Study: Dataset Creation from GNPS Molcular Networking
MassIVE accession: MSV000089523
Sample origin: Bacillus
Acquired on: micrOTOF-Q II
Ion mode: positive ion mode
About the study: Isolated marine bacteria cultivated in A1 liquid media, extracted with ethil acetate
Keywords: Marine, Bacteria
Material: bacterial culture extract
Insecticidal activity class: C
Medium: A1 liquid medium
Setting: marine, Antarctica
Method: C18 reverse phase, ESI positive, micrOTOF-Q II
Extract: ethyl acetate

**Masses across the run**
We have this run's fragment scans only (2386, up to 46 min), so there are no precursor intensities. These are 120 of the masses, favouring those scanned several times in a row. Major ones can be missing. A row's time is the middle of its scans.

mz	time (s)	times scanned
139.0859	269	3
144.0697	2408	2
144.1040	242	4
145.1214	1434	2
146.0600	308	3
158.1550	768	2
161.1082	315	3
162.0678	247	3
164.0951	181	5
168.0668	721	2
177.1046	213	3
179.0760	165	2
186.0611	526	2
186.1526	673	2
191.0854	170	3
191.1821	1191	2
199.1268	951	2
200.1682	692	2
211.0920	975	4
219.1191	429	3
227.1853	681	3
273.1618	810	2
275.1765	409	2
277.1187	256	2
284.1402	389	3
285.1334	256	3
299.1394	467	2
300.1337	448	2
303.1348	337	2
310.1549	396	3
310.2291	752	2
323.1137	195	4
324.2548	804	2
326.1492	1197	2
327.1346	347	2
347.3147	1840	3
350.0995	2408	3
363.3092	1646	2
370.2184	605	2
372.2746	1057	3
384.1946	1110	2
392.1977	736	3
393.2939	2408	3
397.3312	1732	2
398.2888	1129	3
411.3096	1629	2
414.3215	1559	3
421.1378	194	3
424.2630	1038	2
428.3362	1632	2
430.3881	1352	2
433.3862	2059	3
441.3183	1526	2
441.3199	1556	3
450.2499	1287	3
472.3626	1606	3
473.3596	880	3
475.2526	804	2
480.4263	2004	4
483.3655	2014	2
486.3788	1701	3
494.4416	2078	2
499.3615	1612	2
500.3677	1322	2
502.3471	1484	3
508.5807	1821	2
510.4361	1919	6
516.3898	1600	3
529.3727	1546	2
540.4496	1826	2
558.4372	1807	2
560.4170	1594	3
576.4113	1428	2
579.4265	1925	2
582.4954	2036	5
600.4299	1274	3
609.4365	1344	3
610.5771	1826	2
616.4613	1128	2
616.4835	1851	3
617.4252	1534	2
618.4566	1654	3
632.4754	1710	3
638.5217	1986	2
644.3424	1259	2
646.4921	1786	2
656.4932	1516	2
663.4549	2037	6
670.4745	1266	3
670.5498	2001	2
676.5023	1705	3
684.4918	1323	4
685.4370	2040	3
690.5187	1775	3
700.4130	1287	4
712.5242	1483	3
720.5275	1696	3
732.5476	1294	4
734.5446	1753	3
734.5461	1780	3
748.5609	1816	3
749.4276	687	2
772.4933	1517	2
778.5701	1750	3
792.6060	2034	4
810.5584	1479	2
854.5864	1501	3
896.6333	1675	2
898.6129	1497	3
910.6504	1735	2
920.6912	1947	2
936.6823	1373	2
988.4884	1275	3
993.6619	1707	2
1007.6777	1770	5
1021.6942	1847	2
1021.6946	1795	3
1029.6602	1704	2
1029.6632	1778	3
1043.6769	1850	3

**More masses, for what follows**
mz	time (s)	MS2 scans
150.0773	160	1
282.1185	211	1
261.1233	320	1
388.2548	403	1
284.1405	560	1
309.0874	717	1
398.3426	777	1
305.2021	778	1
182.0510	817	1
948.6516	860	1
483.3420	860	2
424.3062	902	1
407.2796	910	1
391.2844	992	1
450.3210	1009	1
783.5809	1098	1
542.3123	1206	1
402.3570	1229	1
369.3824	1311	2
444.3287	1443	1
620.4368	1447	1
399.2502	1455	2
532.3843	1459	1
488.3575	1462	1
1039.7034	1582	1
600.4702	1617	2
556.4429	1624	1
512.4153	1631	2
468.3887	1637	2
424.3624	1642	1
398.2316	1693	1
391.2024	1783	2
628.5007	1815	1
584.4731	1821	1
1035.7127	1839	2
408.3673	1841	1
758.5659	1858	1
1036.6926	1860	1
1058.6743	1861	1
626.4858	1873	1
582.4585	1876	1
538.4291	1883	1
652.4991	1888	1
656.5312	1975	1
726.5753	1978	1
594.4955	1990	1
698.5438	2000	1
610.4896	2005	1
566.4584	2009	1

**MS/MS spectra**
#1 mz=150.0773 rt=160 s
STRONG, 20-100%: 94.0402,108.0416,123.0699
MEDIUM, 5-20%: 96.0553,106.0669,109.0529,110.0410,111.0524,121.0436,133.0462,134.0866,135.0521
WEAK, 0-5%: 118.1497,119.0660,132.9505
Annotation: [M+H]+ of C6H7N5; a weak lead is CNc1ncnc2nc[nH]c12 or something close to it. Confidence 0.63.
Structure candidates for C6H7N5 [M+H]+, most likely first: CNc1ncnc2nc[nH]c12, p=43%; 3-methyladenine, Cn1cnc(=N)c2nc[nH]c21, p=14%; not listed, p=43%
Peak formulas, by exact mass: 94.0402 C4H4N3+ (loss of C2H4N2); 96.0553 C4H6N3+ (loss of C2H2N2)

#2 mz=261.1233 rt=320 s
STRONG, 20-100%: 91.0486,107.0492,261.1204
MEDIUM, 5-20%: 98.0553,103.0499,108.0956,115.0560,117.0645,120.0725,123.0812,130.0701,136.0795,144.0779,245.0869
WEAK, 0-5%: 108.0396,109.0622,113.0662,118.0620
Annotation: [M+H]+ of C14H16N2O3; a weak lead is cyclo(tyrosyl-prolyl), O=C1NC(Cc2ccc(O)cc2)C(=O)N2CCCC12 or something close to it. Confidence 0.70.
Peak formulas, by exact mass: 91.0486 C2H7N2O2+; 103.0499 C3H7N2O2+; 107.0492 C7H7O+; 117.0645 C4H9N2O2+; 123.0812 C8H11O+; 261.1204 precursor

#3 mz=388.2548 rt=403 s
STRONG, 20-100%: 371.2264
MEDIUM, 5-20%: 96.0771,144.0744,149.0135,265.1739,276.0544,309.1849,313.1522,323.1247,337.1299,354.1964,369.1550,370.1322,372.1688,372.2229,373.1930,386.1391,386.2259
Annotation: [M+NH4]+ of C16H34O9, probably Octaethylene glycol, OCCOCCOCCOCCOCCOCCOCCOCCO. A better scan would help confirm this. Confidence 0.77.
Structure candidates for C16H34O9 [M+NH4]+, most likely first: Octaethylene glycol, OCCOCCOCCOCCOCCOCCOCCOCCO, p=77%; not listed, p=23%
Peak formulas, by exact mass: 371.2264 C16H35O9+ (loss of NH3); 372.2229 C15H34NO9+ (loss of CH4)

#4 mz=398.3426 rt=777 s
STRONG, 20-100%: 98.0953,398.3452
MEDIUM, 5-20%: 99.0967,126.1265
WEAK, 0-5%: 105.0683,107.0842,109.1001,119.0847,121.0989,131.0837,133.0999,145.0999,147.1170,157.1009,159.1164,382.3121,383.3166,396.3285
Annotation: Formula C27H43NO, ion [M+H]+. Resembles Solanidine (C1CC(O)CC2=CCC3C(CCC4(C)C3CC3C4C(C)C4CCC(C)CN43)C12C) but not peak for peak; possibly an isomer. (Lipids and lipid-like molecules / Steroids and steroid derivatives).
Peak formulas, by exact mass: 98.0953 C6H12N+; 107.0842 C8H11+; 109.1001 C8H13+; 119.0847 C9H11+; 121.0989 C9H13+; 126.1265 C8H16N+; 131.0837 C10H11+; 133.0999 C10H13+; 145.0999 C11H13+; 147.1170 C11H15+; 157.1009 C12H13+; 159.1164 C12H15+; 382.3121 C26H40NO+ (loss of CH4)

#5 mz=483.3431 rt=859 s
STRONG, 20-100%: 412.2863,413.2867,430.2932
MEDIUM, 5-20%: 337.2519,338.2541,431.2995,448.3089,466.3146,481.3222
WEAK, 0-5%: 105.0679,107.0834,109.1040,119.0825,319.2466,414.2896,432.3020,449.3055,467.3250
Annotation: [M+NH4]+ of C26H43NO6: glycocholic acid, CC(CCC(=O)NCC(=O)O)C1CCC2C3C(O)CC4CC(O)CCC4(C)C3CC(O)C12C, or an isomer much like it. Confidence 1.00. Likely class: Steroids and steroid derivatives.
Structure candidates for C26H43NO6 [M+NH4]+, most likely first: glycocholic acid, CC(CCC(=O)NCC(=O)O)C1CCC2C3C(O)CC4CC(O)CCC4(C)C3CC(O)C12C, p=36%; CC(CCC(=O)NCC(=O)O)C1CCC2C3(O)CCC4CC(O)CCC4(C)C3CC(O)C12C, p=15%; glycohyocholic acid, CC(CCC(=O)NCC(=O)O)C1CCC2C3C(O)C(O)C4CC(O)CCC4(C)C3CCC12C, p=13%; CC(CCC(=O)NCC(=O)O)C1CCC2C3CC(O)C4CC(O)CCC4(C)C3CC(O)C12C, p=12%; not listed, p=24%
Peak formulas, by exact mass: 107.0834 C8H11+; 337.2519 C24H33O+; 412.2863 C26H38NO3+; 430.2932 C26H40NO4+ (loss of 2 H2O + NH3); 448.3089 C26H42NO5+ (loss of H2O + NH3); 466.3146 C26H44NO6+ (loss of NH3)

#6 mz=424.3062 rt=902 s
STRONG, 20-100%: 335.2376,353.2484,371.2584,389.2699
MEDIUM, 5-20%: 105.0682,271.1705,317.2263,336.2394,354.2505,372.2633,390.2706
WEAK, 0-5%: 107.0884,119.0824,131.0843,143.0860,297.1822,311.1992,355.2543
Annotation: [M+NH4]+ of C24H38O5; probably 7-Ketodeoxycholic acid, CC(CCC(=O)O)C1CCC2C3C(=O)CC4CC(O)CCC4(C)C3CC(O)C12C or a near isomer. Confidence 0.85. Likely class: Steroids and steroid derivatives.
Structure candidates for C24H38O5 [M+NH4]+, most likely first: 7-Ketodeoxycholic acid, CC(CCC(=O)O)C1CCC2C3C(=O)CC4CC(O)CCC4(C)C3CC(O)C12C, p=47%; not listed, p=53%
Peak formulas, by exact mass: 105.0682 C8H9+; 335.2376 C24H31O+; 353.2484 C24H33O2+; 371.2584 C24H35O3+ (loss of 2 H2O + NH3); 389.2699 C24H37O4+ (loss of H2O + NH3)

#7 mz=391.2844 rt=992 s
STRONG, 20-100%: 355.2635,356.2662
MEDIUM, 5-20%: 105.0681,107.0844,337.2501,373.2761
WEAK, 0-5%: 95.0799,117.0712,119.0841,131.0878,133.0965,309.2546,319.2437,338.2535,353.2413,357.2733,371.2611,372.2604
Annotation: [M+H-H2O]+ of C24H40O5; probably cholic acid, CC(CCC(=O)O)C1CCC2C3C(O)CC4CC(O)CCC4(C)C3CC(O)C12C or a near isomer. Confidence 0.75. Likely class: Steroids and steroid derivatives.
Peak formulas, by exact mass: 105.0681 C8H9+; 107.0844 C8H11+; 337.2501 C24H33O+ (loss of 3 H2O); 355.2635 C24H35O2+ (loss of 2 H2O); 373.2761 C24H37O3+ (loss of H2O)

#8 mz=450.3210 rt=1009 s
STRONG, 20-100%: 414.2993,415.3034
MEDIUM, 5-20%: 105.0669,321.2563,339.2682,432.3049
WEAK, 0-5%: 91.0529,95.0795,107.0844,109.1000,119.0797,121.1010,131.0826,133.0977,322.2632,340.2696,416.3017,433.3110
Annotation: [M+H]+ of C26H43NO5: Glycoursodeoxycholic acid, CC(CCC(=O)NCC(=O)O)C1CCC2C3C(O)CC4CC(O)CCC4(C)C3CCC12C, or an isomer much like it. Confidence 1.00. Likely class: Steroids and steroid derivatives.
Peak formulas, by exact mass: 321.2563 C24H33+; 339.2682 C24H35O+; 414.2993 C26H40NO3+ (loss of 2 H2O); 432.3049 C26H42NO4+ (loss of H2O)

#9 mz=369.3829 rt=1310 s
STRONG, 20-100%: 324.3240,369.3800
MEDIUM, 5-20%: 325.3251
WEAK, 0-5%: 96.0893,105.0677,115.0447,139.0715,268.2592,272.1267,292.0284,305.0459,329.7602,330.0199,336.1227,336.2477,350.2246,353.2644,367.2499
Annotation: [M+H]+ of C23H48N2O; probably Stearamidopropyl dimethylamine, CCCCCCCCCCCCCCCCCC(=O)NCCCN(C)C or a near isomer. Confidence 0.76. Likely class: Fatty Acyls. A better scan would help confirm this.
Peak formulas, by exact mass: 324.3240 C21H42NO+ (loss of C2H7N); 369.3800 precursor

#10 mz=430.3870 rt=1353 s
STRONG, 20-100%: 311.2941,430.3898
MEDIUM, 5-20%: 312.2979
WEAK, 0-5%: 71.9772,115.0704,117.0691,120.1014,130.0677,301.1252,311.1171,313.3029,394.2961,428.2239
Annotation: [M]+ of C25H52NO4; a weak lead is bis(2-hydroxyethyl)-methyl-(2-octadecanoyloxyethyl)azanium, CCCCCCCCCCCCCCCCCC(=O)OCC[N+](C)(CCO)CCO or something close to it. Confidence 0.62.
Peak formulas, by exact mass: 311.2941 C20H39O2+; 430.3898 precursor

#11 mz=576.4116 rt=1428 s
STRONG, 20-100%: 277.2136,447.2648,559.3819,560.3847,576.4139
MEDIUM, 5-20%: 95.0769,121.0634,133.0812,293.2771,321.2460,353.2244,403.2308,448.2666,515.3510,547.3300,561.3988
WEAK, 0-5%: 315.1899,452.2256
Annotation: [M+NH4]+ of C30H54O9; best candidate, uncertain: Anapoe-X-114, CC(C)(C)CC(C)(C)c1ccc(OCCOCCOCCOCCOCCOCCOCCOCCO)cc1. Confidence 0.59.
Structure candidates for C30H54O9 [M+NH4]+, most likely first: Anapoe-X-114, CC(C)(C)CC(C)(C)c1ccc(OCCOCCOCCOCCOCCOCCOCCOCCO)cc1, p=59%; not listed, p=41%
Peak formulas, by exact mass: 121.0634 C8H9O+; 277.2136 C18H29O2+; 403.2308 C20H35O8+; 515.3510 C28H51O8+ (loss of C2H7NO); 559.3819 C30H55O9+ (loss of NH3); 576.4139 precursor

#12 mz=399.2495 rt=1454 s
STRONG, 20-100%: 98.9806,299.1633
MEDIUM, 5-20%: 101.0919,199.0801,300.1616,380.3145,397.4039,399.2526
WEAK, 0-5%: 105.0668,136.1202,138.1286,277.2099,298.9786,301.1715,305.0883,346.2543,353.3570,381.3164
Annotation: [M+H]+ of C18H39O7P; probably Tri(butoxyethyl)phosphate, CCCCOCCOP(=O)(OCCOCCCC)OCCOCCCC or a near isomer. Confidence 0.90.
Structure candidates for C18H39O7P [M+H]+, most likely first: Tri(butoxyethyl)phosphate, CCCCOCCOP(=O)(OCCOCCCC)OCCOCCCC, p=45%; not listed, p=55%
Peak formulas, by exact mass: 299.1633 C12H28O6P+; 399.2526 precursor

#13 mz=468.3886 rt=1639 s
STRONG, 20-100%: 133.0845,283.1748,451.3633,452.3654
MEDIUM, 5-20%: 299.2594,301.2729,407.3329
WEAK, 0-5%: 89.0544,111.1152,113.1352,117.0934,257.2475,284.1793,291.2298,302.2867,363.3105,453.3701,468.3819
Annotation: [M+NH4]+ of C24H50O7; a weak lead is Hexaethylene glycol monododecyl ether, CCCCCCCCCCCCOCCOCCOCCOCCOCCOCCO or something close to it. Confidence 0.68. Likely class: Organooxygen compounds.
Peak formulas, by exact mass: 283.1748 C12H27O7+; 407.3329 C22H47O6+ (loss of C2H7NO); 451.3633 C24H51O7+ (loss of NH3); 468.3819 precursor

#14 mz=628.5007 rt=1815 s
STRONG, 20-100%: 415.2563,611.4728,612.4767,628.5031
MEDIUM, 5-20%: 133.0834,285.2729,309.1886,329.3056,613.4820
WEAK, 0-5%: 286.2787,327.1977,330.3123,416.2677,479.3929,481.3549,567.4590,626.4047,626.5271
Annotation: [M+NH4]+ of C32H66O10; a weak lead is CCCCCCCCCCCCCCOCCOCCOCCOCCOCCOCCOCCOCCOCCO or something close to it. Confidence 0.51. Likely class: Organooxygen compounds.
Peak formulas, by exact mass: 133.0834 C6H13O3+; 309.1886 C14H29O7+; 329.3056 C20H41O3+; 330.3123 C23H40N+; 415.2563 C18H39O10+; 479.3929 C26H55O7+; 611.4728 C32H67O10+ (loss of NH3); 628.5031 precursor

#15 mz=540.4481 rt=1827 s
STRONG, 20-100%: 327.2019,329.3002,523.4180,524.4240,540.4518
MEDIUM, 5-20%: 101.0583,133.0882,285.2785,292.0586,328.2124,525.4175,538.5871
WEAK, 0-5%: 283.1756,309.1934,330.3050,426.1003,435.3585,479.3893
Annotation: [M+NH4]+ of C28H58O8; a weak lead is CCCCCCCCCCCCCCOCCOCCOCCOCCOCCOCCOCCO or something close to it. Confidence 0.63.
Peak formulas, by exact mass: 101.0583 C5H9O2+; 283.1756 C12H27O7+; 285.2785 C18H37O2+; 327.2019 C14H31O8+; 479.3893 C26H55O7+ (loss of C2H7NO); 523.4180 C28H59O8+ (loss of NH3)

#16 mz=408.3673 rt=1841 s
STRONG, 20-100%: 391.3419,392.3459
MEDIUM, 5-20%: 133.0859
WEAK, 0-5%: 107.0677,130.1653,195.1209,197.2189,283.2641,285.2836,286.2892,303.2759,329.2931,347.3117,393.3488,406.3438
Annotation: [M+NH4]+ of C22H46O5; a weak lead is 2-[2-[2-(2-tetradecoxyethoxy)ethoxy]ethoxy]ethanol, CCCCCCCCCCCCCCOCCOCCOCCOCCO or something close to it. Confidence 0.60.
Peak formulas, by exact mass: 391.3419 C22H47O5+ (loss of NH3)

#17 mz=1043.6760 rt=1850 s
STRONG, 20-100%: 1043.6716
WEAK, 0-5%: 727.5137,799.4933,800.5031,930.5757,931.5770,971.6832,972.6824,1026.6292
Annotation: [M+Na]+ of C52H92N8O12; a weak lead is CCCCCCCCCCCC1CC(=O)NC(CCC(N)=O)C(=O)NC(CC(C)C)C(=O)NC(CC(C)C)C(=O)NC(C(C)C)C(=O)NC(CC(=O)O)C(=O)NC(CC(C)C)C(=O)NC(C(C)CC)C(=O)O1 or something close to it. This ion alone may not settle the call. Confidence 0.51.

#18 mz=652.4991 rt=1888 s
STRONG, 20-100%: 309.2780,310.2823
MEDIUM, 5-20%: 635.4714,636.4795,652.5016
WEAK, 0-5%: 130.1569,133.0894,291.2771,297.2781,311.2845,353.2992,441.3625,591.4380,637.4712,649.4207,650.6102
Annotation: [M+NH4]+ of C34H66O10; a weak lead is CCCCCCCCC=CCCCCCCCC(=O)OCCOCCOCCOCCOCCOCCOCCOCCO or something close to it. Confidence 0.61.
Peak formulas, by exact mass: 309.2780 C20H37O2+; 635.4714 C34H67O10+ (loss of NH3); 652.5016 precursor

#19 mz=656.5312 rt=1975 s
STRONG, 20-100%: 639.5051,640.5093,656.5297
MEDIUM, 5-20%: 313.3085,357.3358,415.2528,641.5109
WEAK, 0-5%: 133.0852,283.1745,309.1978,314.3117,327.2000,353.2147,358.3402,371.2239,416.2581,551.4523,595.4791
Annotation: [M+NH4]+ of C34H70O10; a weak lead is CCCCCCCCCCCCCCCCOCCOCCOCCOCCOCCOCCOCCOCCOCCO or something close to it. Confidence 0.52. Likely class: Organooxygen compounds.
Peak formulas, by exact mass: 283.1745 C12H27O7+; 313.3085 C20H41O2+; 327.2000 C14H31O8+; 357.3358 C22H45O3+; 415.2528 C18H39O10+; 639.5051 C34H71O10+ (loss of NH3); 656.5297 precursor

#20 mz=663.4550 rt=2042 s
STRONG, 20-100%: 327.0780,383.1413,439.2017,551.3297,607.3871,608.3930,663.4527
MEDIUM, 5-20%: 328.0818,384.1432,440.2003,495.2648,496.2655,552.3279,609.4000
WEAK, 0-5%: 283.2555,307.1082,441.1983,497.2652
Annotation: Level 3: C42H63O4P | [M+H]+ | Tris(2,4-di-tert-butylphenyl)phosphate or isomer | CC(C)(C)c1ccc(OP(=O)(Oc2ccc(C(C)(C)C)cc2C(C)(C)C)Oc2ccc(C(C)(C)C)cc2C(C)(C)C)c(C(C)(C)C)c1.
Peak formulas, by exact mass: 383.1413 C22H24O4P+; 439.2017 C26H32O4P+; 495.2648 C30H40O4P+; 551.3297 C34H48O4P+; 607.3871 C38H56O4P+ (loss of C4H8); 609.4000 C38H58O4P+ (loss of C4H6); 663.4527 precursor

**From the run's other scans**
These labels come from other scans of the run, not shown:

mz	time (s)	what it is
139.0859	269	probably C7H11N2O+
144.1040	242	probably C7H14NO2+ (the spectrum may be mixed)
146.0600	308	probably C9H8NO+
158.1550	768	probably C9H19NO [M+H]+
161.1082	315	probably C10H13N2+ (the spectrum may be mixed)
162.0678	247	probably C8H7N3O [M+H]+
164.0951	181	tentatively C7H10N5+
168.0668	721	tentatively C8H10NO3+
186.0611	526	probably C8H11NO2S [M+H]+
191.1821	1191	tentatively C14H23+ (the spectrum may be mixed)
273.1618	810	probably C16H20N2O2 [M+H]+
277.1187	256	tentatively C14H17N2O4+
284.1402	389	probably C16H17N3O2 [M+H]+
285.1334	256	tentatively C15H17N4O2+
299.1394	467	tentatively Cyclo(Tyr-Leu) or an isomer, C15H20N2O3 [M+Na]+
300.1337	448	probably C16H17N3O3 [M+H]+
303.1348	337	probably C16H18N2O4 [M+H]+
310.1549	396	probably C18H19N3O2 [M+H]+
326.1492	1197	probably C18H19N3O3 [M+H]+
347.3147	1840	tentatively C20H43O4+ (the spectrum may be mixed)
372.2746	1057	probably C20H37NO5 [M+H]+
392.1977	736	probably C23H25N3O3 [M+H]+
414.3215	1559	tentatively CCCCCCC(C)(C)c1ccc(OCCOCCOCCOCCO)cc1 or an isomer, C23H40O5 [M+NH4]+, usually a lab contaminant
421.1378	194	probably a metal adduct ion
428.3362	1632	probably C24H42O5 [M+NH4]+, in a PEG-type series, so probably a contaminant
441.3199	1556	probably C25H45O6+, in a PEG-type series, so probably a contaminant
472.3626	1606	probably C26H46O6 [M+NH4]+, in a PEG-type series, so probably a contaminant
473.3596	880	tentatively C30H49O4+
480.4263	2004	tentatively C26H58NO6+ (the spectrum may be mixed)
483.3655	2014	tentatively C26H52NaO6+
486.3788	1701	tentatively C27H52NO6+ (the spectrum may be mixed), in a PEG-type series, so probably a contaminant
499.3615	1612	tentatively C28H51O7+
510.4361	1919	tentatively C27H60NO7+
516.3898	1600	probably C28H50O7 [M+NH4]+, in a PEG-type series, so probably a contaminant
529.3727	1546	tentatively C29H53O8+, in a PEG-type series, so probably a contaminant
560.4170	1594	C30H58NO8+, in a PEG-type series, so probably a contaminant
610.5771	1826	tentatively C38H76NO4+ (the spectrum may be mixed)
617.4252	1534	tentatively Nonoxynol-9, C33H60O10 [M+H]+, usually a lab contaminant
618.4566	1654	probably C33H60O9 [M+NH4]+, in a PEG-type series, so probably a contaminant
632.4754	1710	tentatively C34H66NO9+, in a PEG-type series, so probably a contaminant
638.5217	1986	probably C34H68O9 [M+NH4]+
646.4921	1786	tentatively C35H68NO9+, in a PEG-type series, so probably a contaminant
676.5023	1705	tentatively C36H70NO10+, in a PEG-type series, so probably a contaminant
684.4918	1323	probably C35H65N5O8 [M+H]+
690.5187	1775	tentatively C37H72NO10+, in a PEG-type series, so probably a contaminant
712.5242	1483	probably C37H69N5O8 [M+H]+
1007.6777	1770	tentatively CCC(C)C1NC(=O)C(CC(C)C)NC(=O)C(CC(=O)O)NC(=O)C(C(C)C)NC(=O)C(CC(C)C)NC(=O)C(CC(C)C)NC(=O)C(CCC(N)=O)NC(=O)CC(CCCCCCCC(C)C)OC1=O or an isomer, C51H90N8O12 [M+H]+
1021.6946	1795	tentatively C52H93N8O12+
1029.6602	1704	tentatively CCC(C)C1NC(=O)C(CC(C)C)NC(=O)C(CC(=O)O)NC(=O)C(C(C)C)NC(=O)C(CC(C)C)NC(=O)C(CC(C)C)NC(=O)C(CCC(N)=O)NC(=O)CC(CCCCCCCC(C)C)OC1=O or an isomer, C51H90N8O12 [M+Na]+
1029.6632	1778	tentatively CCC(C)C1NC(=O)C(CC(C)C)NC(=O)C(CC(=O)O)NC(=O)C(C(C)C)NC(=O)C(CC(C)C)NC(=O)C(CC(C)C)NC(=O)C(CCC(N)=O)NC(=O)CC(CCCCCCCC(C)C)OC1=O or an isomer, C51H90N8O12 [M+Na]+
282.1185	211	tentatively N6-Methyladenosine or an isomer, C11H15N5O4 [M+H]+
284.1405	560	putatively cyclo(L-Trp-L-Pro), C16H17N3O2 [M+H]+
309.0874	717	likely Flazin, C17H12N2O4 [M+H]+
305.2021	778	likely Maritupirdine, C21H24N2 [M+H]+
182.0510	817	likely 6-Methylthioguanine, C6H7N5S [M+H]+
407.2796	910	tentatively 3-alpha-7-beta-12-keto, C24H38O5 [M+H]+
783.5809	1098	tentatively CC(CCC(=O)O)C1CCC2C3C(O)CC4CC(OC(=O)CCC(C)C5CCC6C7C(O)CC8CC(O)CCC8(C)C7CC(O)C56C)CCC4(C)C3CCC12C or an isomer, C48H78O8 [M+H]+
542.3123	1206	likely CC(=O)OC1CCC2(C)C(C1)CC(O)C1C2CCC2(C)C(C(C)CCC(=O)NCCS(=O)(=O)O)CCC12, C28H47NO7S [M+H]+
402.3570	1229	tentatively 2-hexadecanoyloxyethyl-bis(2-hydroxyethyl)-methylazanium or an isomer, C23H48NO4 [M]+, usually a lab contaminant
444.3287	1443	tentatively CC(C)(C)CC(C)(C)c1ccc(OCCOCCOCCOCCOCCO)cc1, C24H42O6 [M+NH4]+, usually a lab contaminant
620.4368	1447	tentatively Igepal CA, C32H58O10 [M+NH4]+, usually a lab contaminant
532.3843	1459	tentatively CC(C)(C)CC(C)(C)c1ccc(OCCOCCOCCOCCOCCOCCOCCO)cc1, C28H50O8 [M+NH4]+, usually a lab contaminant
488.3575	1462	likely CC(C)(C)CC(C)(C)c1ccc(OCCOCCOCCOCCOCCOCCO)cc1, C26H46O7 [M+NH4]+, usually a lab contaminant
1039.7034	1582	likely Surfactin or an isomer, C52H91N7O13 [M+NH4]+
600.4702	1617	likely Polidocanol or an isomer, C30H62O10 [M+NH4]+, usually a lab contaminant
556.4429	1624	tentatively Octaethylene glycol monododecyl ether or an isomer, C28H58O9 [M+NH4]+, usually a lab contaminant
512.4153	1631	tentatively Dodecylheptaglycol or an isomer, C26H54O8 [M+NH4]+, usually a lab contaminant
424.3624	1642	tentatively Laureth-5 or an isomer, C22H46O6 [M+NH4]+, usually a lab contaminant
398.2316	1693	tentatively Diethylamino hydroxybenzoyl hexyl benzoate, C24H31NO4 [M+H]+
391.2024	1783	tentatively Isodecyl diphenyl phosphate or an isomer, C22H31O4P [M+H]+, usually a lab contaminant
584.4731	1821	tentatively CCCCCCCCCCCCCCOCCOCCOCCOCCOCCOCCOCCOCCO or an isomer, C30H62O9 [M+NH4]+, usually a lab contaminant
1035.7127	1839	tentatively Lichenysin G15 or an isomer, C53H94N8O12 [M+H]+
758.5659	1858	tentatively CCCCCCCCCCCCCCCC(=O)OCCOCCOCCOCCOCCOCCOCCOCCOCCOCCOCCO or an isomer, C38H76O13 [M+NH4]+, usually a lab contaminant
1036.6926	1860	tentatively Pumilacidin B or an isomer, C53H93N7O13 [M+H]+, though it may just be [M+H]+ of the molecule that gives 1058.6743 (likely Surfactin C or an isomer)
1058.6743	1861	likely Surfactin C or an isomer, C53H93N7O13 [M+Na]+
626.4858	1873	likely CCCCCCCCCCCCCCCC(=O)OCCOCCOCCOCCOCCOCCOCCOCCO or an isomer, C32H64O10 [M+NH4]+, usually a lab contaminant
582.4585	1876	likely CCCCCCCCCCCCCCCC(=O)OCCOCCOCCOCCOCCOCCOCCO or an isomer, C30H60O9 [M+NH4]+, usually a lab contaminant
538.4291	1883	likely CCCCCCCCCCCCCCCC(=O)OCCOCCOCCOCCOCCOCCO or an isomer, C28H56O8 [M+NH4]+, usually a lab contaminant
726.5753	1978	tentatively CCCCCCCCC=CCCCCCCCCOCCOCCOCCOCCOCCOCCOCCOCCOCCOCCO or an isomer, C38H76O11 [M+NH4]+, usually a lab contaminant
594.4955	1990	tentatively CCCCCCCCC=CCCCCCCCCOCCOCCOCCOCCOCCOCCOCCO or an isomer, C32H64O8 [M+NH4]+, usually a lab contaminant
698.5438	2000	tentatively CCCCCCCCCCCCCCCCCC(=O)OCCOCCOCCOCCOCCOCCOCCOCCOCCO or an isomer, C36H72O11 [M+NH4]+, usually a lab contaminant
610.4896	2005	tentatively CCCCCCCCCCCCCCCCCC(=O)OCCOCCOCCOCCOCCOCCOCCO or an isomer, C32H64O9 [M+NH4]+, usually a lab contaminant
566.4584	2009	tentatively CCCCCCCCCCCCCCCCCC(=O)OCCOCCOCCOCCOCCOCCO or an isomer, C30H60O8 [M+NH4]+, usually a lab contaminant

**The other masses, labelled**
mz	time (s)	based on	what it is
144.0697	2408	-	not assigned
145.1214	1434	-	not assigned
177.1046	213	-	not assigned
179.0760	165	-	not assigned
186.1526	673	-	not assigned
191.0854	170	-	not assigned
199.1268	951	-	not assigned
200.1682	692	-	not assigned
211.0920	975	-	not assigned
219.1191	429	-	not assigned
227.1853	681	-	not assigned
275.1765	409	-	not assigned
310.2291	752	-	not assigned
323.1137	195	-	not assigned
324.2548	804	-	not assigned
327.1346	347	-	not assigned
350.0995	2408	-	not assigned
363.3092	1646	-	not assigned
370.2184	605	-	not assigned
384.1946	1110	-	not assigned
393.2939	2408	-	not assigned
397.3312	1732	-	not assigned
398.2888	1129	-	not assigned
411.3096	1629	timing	probably [M+H]+ of the molecule that gives 428.3362 (C24H42O5), in a PEG-type series, so probably a contaminant
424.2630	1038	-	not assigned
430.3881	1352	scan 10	tentatively bis(2-hydroxyethyl)-methyl-(2-octadecanoyloxyethyl)azanium or an isomer, C25H52NO4 [M]+, usually a lab contaminant
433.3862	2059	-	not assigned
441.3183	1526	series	probably an ethoxylated polymer, in a series with steps of C2H4O
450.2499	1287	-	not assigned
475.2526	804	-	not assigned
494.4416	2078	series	probably an ethoxylated polymer, in a series with steps of C2H4O
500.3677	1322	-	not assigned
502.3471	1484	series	probably an ethoxylated polymer, in a series with steps of C2H4O
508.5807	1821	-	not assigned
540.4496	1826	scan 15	tentatively CCCCCCCCCCCCCCOCCOCCOCCOCCOCCOCCOCCO or an isomer, C28H58O8 [M+NH4]+, usually a lab contaminant
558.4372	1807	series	probably an ethoxylated polymer, in a series with steps of C2H4O
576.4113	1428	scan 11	tentatively Anapoe-X-114, C30H54O9 [M+NH4]+, usually a lab contaminant
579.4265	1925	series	probably an ethoxylated polymer, in a series with steps of C2H4O
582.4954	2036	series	probably an ethoxylated polymer, in a series with steps of C2H4O
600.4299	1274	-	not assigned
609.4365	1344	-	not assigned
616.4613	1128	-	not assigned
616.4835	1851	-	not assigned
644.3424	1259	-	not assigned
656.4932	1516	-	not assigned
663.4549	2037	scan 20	tentatively Tris(2,4-di-tert-butylphenyl)phosphate or an isomer, C42H63O4P [M+H]+, usually a lab contaminant
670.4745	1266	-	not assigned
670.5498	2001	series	probably an ethoxylated polymer, in a series with steps of C2H4O
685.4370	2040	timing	probably [M+Na]+ of the molecule that gives 663.4549 (tentatively Tris(2,4-di-tert-butylphenyl)phosphate or an isomer), usually a lab contaminant
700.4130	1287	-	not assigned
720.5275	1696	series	probably an ethoxylated polymer, in a series with steps of C2H4O
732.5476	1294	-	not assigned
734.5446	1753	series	probably an ethoxylated polymer, in a series with steps of C2H4O
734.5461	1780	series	probably an ethoxylated polymer, in a series with steps of C2H4O
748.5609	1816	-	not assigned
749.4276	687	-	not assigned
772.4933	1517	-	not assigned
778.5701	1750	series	probably an ethoxylated polymer, in a series with steps of C2H4O
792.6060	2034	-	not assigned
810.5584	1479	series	probably an ethoxylated polymer, in a series with steps of C2H4O
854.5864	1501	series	probably an ethoxylated polymer, in a series with steps of C2H4O
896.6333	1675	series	probably an ethoxylated polymer, in a series with steps of C2H4O
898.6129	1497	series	probably an ethoxylated polymer, in a series with steps of C2H4O
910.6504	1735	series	probably an ethoxylated polymer, in a series with steps of C2H4O
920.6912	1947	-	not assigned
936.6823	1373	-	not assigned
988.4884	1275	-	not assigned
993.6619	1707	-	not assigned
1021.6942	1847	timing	probably [M+H]+ of the molecule that gives 1043.6769 (C52H92N8O12)
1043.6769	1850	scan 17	tentatively CCCCCCCCCCCC1CC(=O)NC(CCC(N)=O)C(=O)NC(CC(C)C)C(=O)NC(CC(C)C)C(=O)NC(C(C)C)C(=O)NC(CC(=O)O)C(=O)NC(CC(C)C)C(=O)NC(C(C)CC)C(=O)O1 or an isomer, C52H92N8O12 [M+Na]+
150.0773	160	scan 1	tentatively CNc1ncnc2nc[nH]c12 or an isomer, C6H7N5 [M+H]+
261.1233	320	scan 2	tentatively cyclo(tyrosyl-prolyl) or an isomer, C14H16N2O3 [M+H]+
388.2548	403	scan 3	likely Octaethylene glycol, C16H34O9 [M+NH4]+, usually a lab contaminant
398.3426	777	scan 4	tentatively Solanidine or an isomer, C27H43NO [M+H]+
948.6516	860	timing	probably [2M+NH4]+ of the molecule that gives 483.3420 (glycocholic acid or an isomer)
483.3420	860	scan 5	glycocholic acid or an isomer, C26H43NO6 [M+NH4]+
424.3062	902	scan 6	likely 7-Ketodeoxycholic acid or an isomer, C24H38O5 [M+NH4]+
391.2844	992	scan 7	likely cholic acid or an isomer, C24H40O5 [M+H-H2O]+
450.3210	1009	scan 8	Glycoursodeoxycholic acid or an isomer, C26H43NO5 [M+H]+
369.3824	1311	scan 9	likely Stearamidopropyl dimethylamine or an isomer, C23H48N2O [M+H]+, usually a lab contaminant
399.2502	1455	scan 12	likely Tri(butoxyethyl)phosphate or an isomer, C18H39O7P [M+H]+, usually a lab contaminant
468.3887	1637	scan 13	tentatively Hexaethylene glycol monododecyl ether or an isomer, C24H50O7 [M+NH4]+, usually a lab contaminant
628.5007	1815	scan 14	tentatively CCCCCCCCCCCCCCOCCOCCOCCOCCOCCOCCOCCOCCOCCO or an isomer, C32H66O10 [M+NH4]+, usually a lab contaminant
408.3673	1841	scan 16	tentatively 2-[2-[2-(2-tetradecoxyethoxy)ethoxy]ethoxy]ethanol or an isomer, C22H46O5 [M+NH4]+, usually a lab contaminant
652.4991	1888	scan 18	tentatively CCCCCCCCC=CCCCCCCCC(=O)OCCOCCOCCOCCOCCOCCOCCOCCO or an isomer, C34H66O10 [M+NH4]+, usually a lab contaminant
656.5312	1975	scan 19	tentatively CCCCCCCCCCCCCCCCOCCOCCOCCOCCOCCOCCOCCOCCOCCO or an isomer, C34H70O10 [M+NH4]+, usually a lab contaminant

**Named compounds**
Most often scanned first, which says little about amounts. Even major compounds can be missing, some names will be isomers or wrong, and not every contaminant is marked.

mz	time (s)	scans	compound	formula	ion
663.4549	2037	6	tentatively Tris(2,4-di-tert-butylphenyl)phosphate or an isomer, usually a lab contaminant	C42H63O4P	[M+H]+
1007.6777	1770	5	tentatively CCC(C)C1NC(=O)C(CC(C)C)NC(=O)C(CC(=O)O)NC(=O)C(C(C)C)NC(=O)C(CC(C)C)NC(=O)C(CC(C)C)NC(=O)C(CCC(N)=O)NC(=O)CC(CCCCCCCC(C)C)OC1=O or an isomer	C51H90N8O12	[M+H]+
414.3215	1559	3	tentatively CCCCCCC(C)(C)c1ccc(OCCOCCOCCOCCO)cc1 or an isomer, usually a lab contaminant	C23H40O5	[M+NH4]+
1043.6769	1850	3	tentatively CCCCCCCCCCCC1CC(=O)NC(CCC(N)=O)C(=O)NC(CC(C)C)C(=O)NC(CC(C)C)C(=O)NC(C(C)C)C(=O)NC(CC(=O)O)C(=O)NC(CC(C)C)C(=O)NC(C(C)CC)C(=O)O1 or an isomer	C52H92N8O12	[M+Na]+
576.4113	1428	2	tentatively Anapoe-X-114, usually a lab contaminant	C30H54O9	[M+NH4]+
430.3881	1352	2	tentatively bis(2-hydroxyethyl)-methyl-(2-octadecanoyloxyethyl)azanium or an isomer, usually a lab contaminant	C25H52NO4	[M]+
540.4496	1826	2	tentatively CCCCCCCCCCCCCCOCCOCCOCCOCCOCCOCCOCCO or an isomer, usually a lab contaminant	C28H58O8	[M+NH4]+
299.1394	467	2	tentatively Cyclo(Tyr-Leu) or an isomer	C15H20N2O3	[M+Na]+
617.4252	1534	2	tentatively Nonoxynol-9, usually a lab contaminant	C33H60O10	[M+H]+
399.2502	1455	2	likely Tri(butoxyethyl)phosphate or an isomer, usually a lab contaminant	C18H39O7P	[M+H]+
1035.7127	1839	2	tentatively Lichenysin G15 or an isomer	C53H94N8O12	[M+H]+
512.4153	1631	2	tentatively Dodecylheptaglycol or an isomer, usually a lab contaminant	C26H54O8	[M+NH4]+
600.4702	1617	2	likely Polidocanol or an isomer, usually a lab contaminant	C30H62O10	[M+NH4]+
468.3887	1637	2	tentatively Hexaethylene glycol monododecyl ether or an isomer, usually a lab contaminant	C24H50O7	[M+NH4]+
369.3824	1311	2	likely Stearamidopropyl dimethylamine or an isomer, usually a lab contaminant	C23H48N2O	[M+H]+
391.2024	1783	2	tentatively Isodecyl diphenyl phosphate or an isomer, usually a lab contaminant	C22H31O4P	[M+H]+
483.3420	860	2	glycocholic acid or an isomer	C26H43NO6	[M+NH4]+
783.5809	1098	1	tentatively CC(CCC(=O)O)C1CCC2C3C(O)CC4CC(OC(=O)CCC(C)C5CCC6C7C(O)CC8CC(O)CCC8(C)C7CC(O)C56C)CCC4(C)C3CCC12C or an isomer	C48H78O8	[M+H]+
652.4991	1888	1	tentatively CCCCCCCCC=CCCCCCCCC(=O)OCCOCCOCCOCCOCCOCCOCCOCCO or an isomer, usually a lab contaminant	C34H66O10	[M+NH4]+
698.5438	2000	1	tentatively CCCCCCCCCCCCCCCCCC(=O)OCCOCCOCCOCCOCCOCCOCCOCCOCCO or an isomer, usually a lab contaminant	C36H72O11	[M+NH4]+
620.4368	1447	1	tentatively Igepal CA, usually a lab contaminant	C32H58O10	[M+NH4]+
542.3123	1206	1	likely CC(=O)OC1CCC2(C)C(C1)CC(O)C1C2CCC2(C)C(C(C)CCC(=O)NCCS(=O)(=O)O)CCC12	C28H47NO7S	[M+H]+
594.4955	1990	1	tentatively CCCCCCCCC=CCCCCCCCCOCCOCCOCCOCCOCCOCCOCCO or an isomer, usually a lab contaminant	C32H64O8	[M+NH4]+
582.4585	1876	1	likely CCCCCCCCCCCCCCCC(=O)OCCOCCOCCOCCOCCOCCOCCO or an isomer, usually a lab contaminant	C30H60O9	[M+NH4]+
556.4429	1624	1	tentatively Octaethylene glycol monododecyl ether or an isomer, usually a lab contaminant	C28H58O9	[M+NH4]+
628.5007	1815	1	tentatively CCCCCCCCCCCCCCOCCOCCOCCOCCOCCOCCOCCOCCOCCO or an isomer, usually a lab contaminant	C32H66O10	[M+NH4]+
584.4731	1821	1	tentatively CCCCCCCCCCCCCCOCCOCCOCCOCCOCCOCCOCCOCCO or an isomer, usually a lab contaminant	C30H62O9	[M+NH4]+
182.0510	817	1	likely 6-Methylthioguanine	C6H7N5S	[M+H]+
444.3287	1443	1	tentatively CC(C)(C)CC(C)(C)c1ccc(OCCOCCOCCOCCOCCO)cc1, usually a lab contaminant	C24H42O6	[M+NH4]+
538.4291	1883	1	likely CCCCCCCCCCCCCCCC(=O)OCCOCCOCCOCCOCCOCCO or an isomer, usually a lab contaminant	C28H56O8	[M+NH4]+
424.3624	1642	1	tentatively Laureth-5 or an isomer, usually a lab contaminant	C22H46O6	[M+NH4]+
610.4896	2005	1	tentatively CCCCCCCCCCCCCCCCCC(=O)OCCOCCOCCOCCOCCOCCOCCO or an isomer, usually a lab contaminant	C32H64O9	[M+NH4]+
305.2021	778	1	likely Maritupirdine	C21H24N2	[M+H]+
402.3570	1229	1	tentatively 2-hexadecanoyloxyethyl-bis(2-hydroxyethyl)-methylazanium or an isomer, usually a lab contaminant	C23H48NO4	[M]+
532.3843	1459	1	tentatively CC(C)(C)CC(C)(C)c1ccc(OCCOCCOCCOCCOCCOCCOCCO)cc1, usually a lab contaminant	C28H50O8	[M+NH4]+
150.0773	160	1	tentatively CNc1ncnc2nc[nH]c12 or an isomer	C6H7N5	[M+H]+
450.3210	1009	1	Glycoursodeoxycholic acid or an isomer	C26H43NO5	[M+H]+
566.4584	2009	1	tentatively CCCCCCCCCCCCCCCCCC(=O)OCCOCCOCCOCCOCCOCCO or an isomer, usually a lab contaminant	C30H60O8	[M+NH4]+
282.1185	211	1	tentatively N6-Methyladenosine or an isomer	C11H15N5O4	[M+H]+
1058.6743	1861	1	likely Surfactin C or an isomer	C53H93N7O13	[M+Na]+
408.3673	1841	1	tentatively 2-[2-[2-(2-tetradecoxyethoxy)ethoxy]ethoxy]ethanol or an isomer, usually a lab contaminant	C22H46O5	[M+NH4]+
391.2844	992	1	likely cholic acid or an isomer	C24H40O5	[M+H-H2O]+
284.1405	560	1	putatively cyclo(L-Trp-L-Pro)	C16H17N3O2	[M+H]+
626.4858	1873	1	likely CCCCCCCCCCCCCCCC(=O)OCCOCCOCCOCCOCCOCCOCCOCCO or an isomer, usually a lab contaminant	C32H64O10	[M+NH4]+
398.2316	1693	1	tentatively Diethylamino hydroxybenzoyl hexyl benzoate	C24H31NO4	[M+H]+
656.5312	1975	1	tentatively CCCCCCCCCCCCCCCCOCCOCCOCCOCCOCCOCCOCCOCCOCCO or an isomer, usually a lab contaminant	C34H70O10	[M+NH4]+
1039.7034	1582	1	likely Surfactin or an isomer	C52H91N7O13	[M+NH4]+
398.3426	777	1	tentatively Solanidine or an isomer	C27H43NO	[M+H]+
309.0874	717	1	likely Flazin	C17H12N2O4	[M+H]+
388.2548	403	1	likely Octaethylene glycol, usually a lab contaminant	C16H34O9	[M+NH4]+
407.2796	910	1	tentatively 3-alpha-7-beta-12-keto	C24H38O5	[M+H]+
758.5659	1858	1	tentatively CCCCCCCCCCCCCCCC(=O)OCCOCCOCCOCCOCCOCCOCCOCCOCCOCCOCCO or an isomer, usually a lab contaminant	C38H76O13	[M+NH4]+
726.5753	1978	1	tentatively CCCCCCCCC=CCCCCCCCCOCCOCCOCCOCCOCCOCCOCCOCCOCCOCCO or an isomer, usually a lab contaminant	C38H76O11	[M+NH4]+
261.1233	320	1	tentatively cyclo(tyrosyl-prolyl) or an isomer	C14H16N2O3	[M+H]+
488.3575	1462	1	likely CC(C)(C)CC(C)(C)c1ccc(OCCOCCOCCOCCOCCOCCO)cc1, usually a lab contaminant	C26H46O7	[M+NH4]+
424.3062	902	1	likely 7-Ketodeoxycholic acid or an isomer	C24H38O5	[M+NH4]+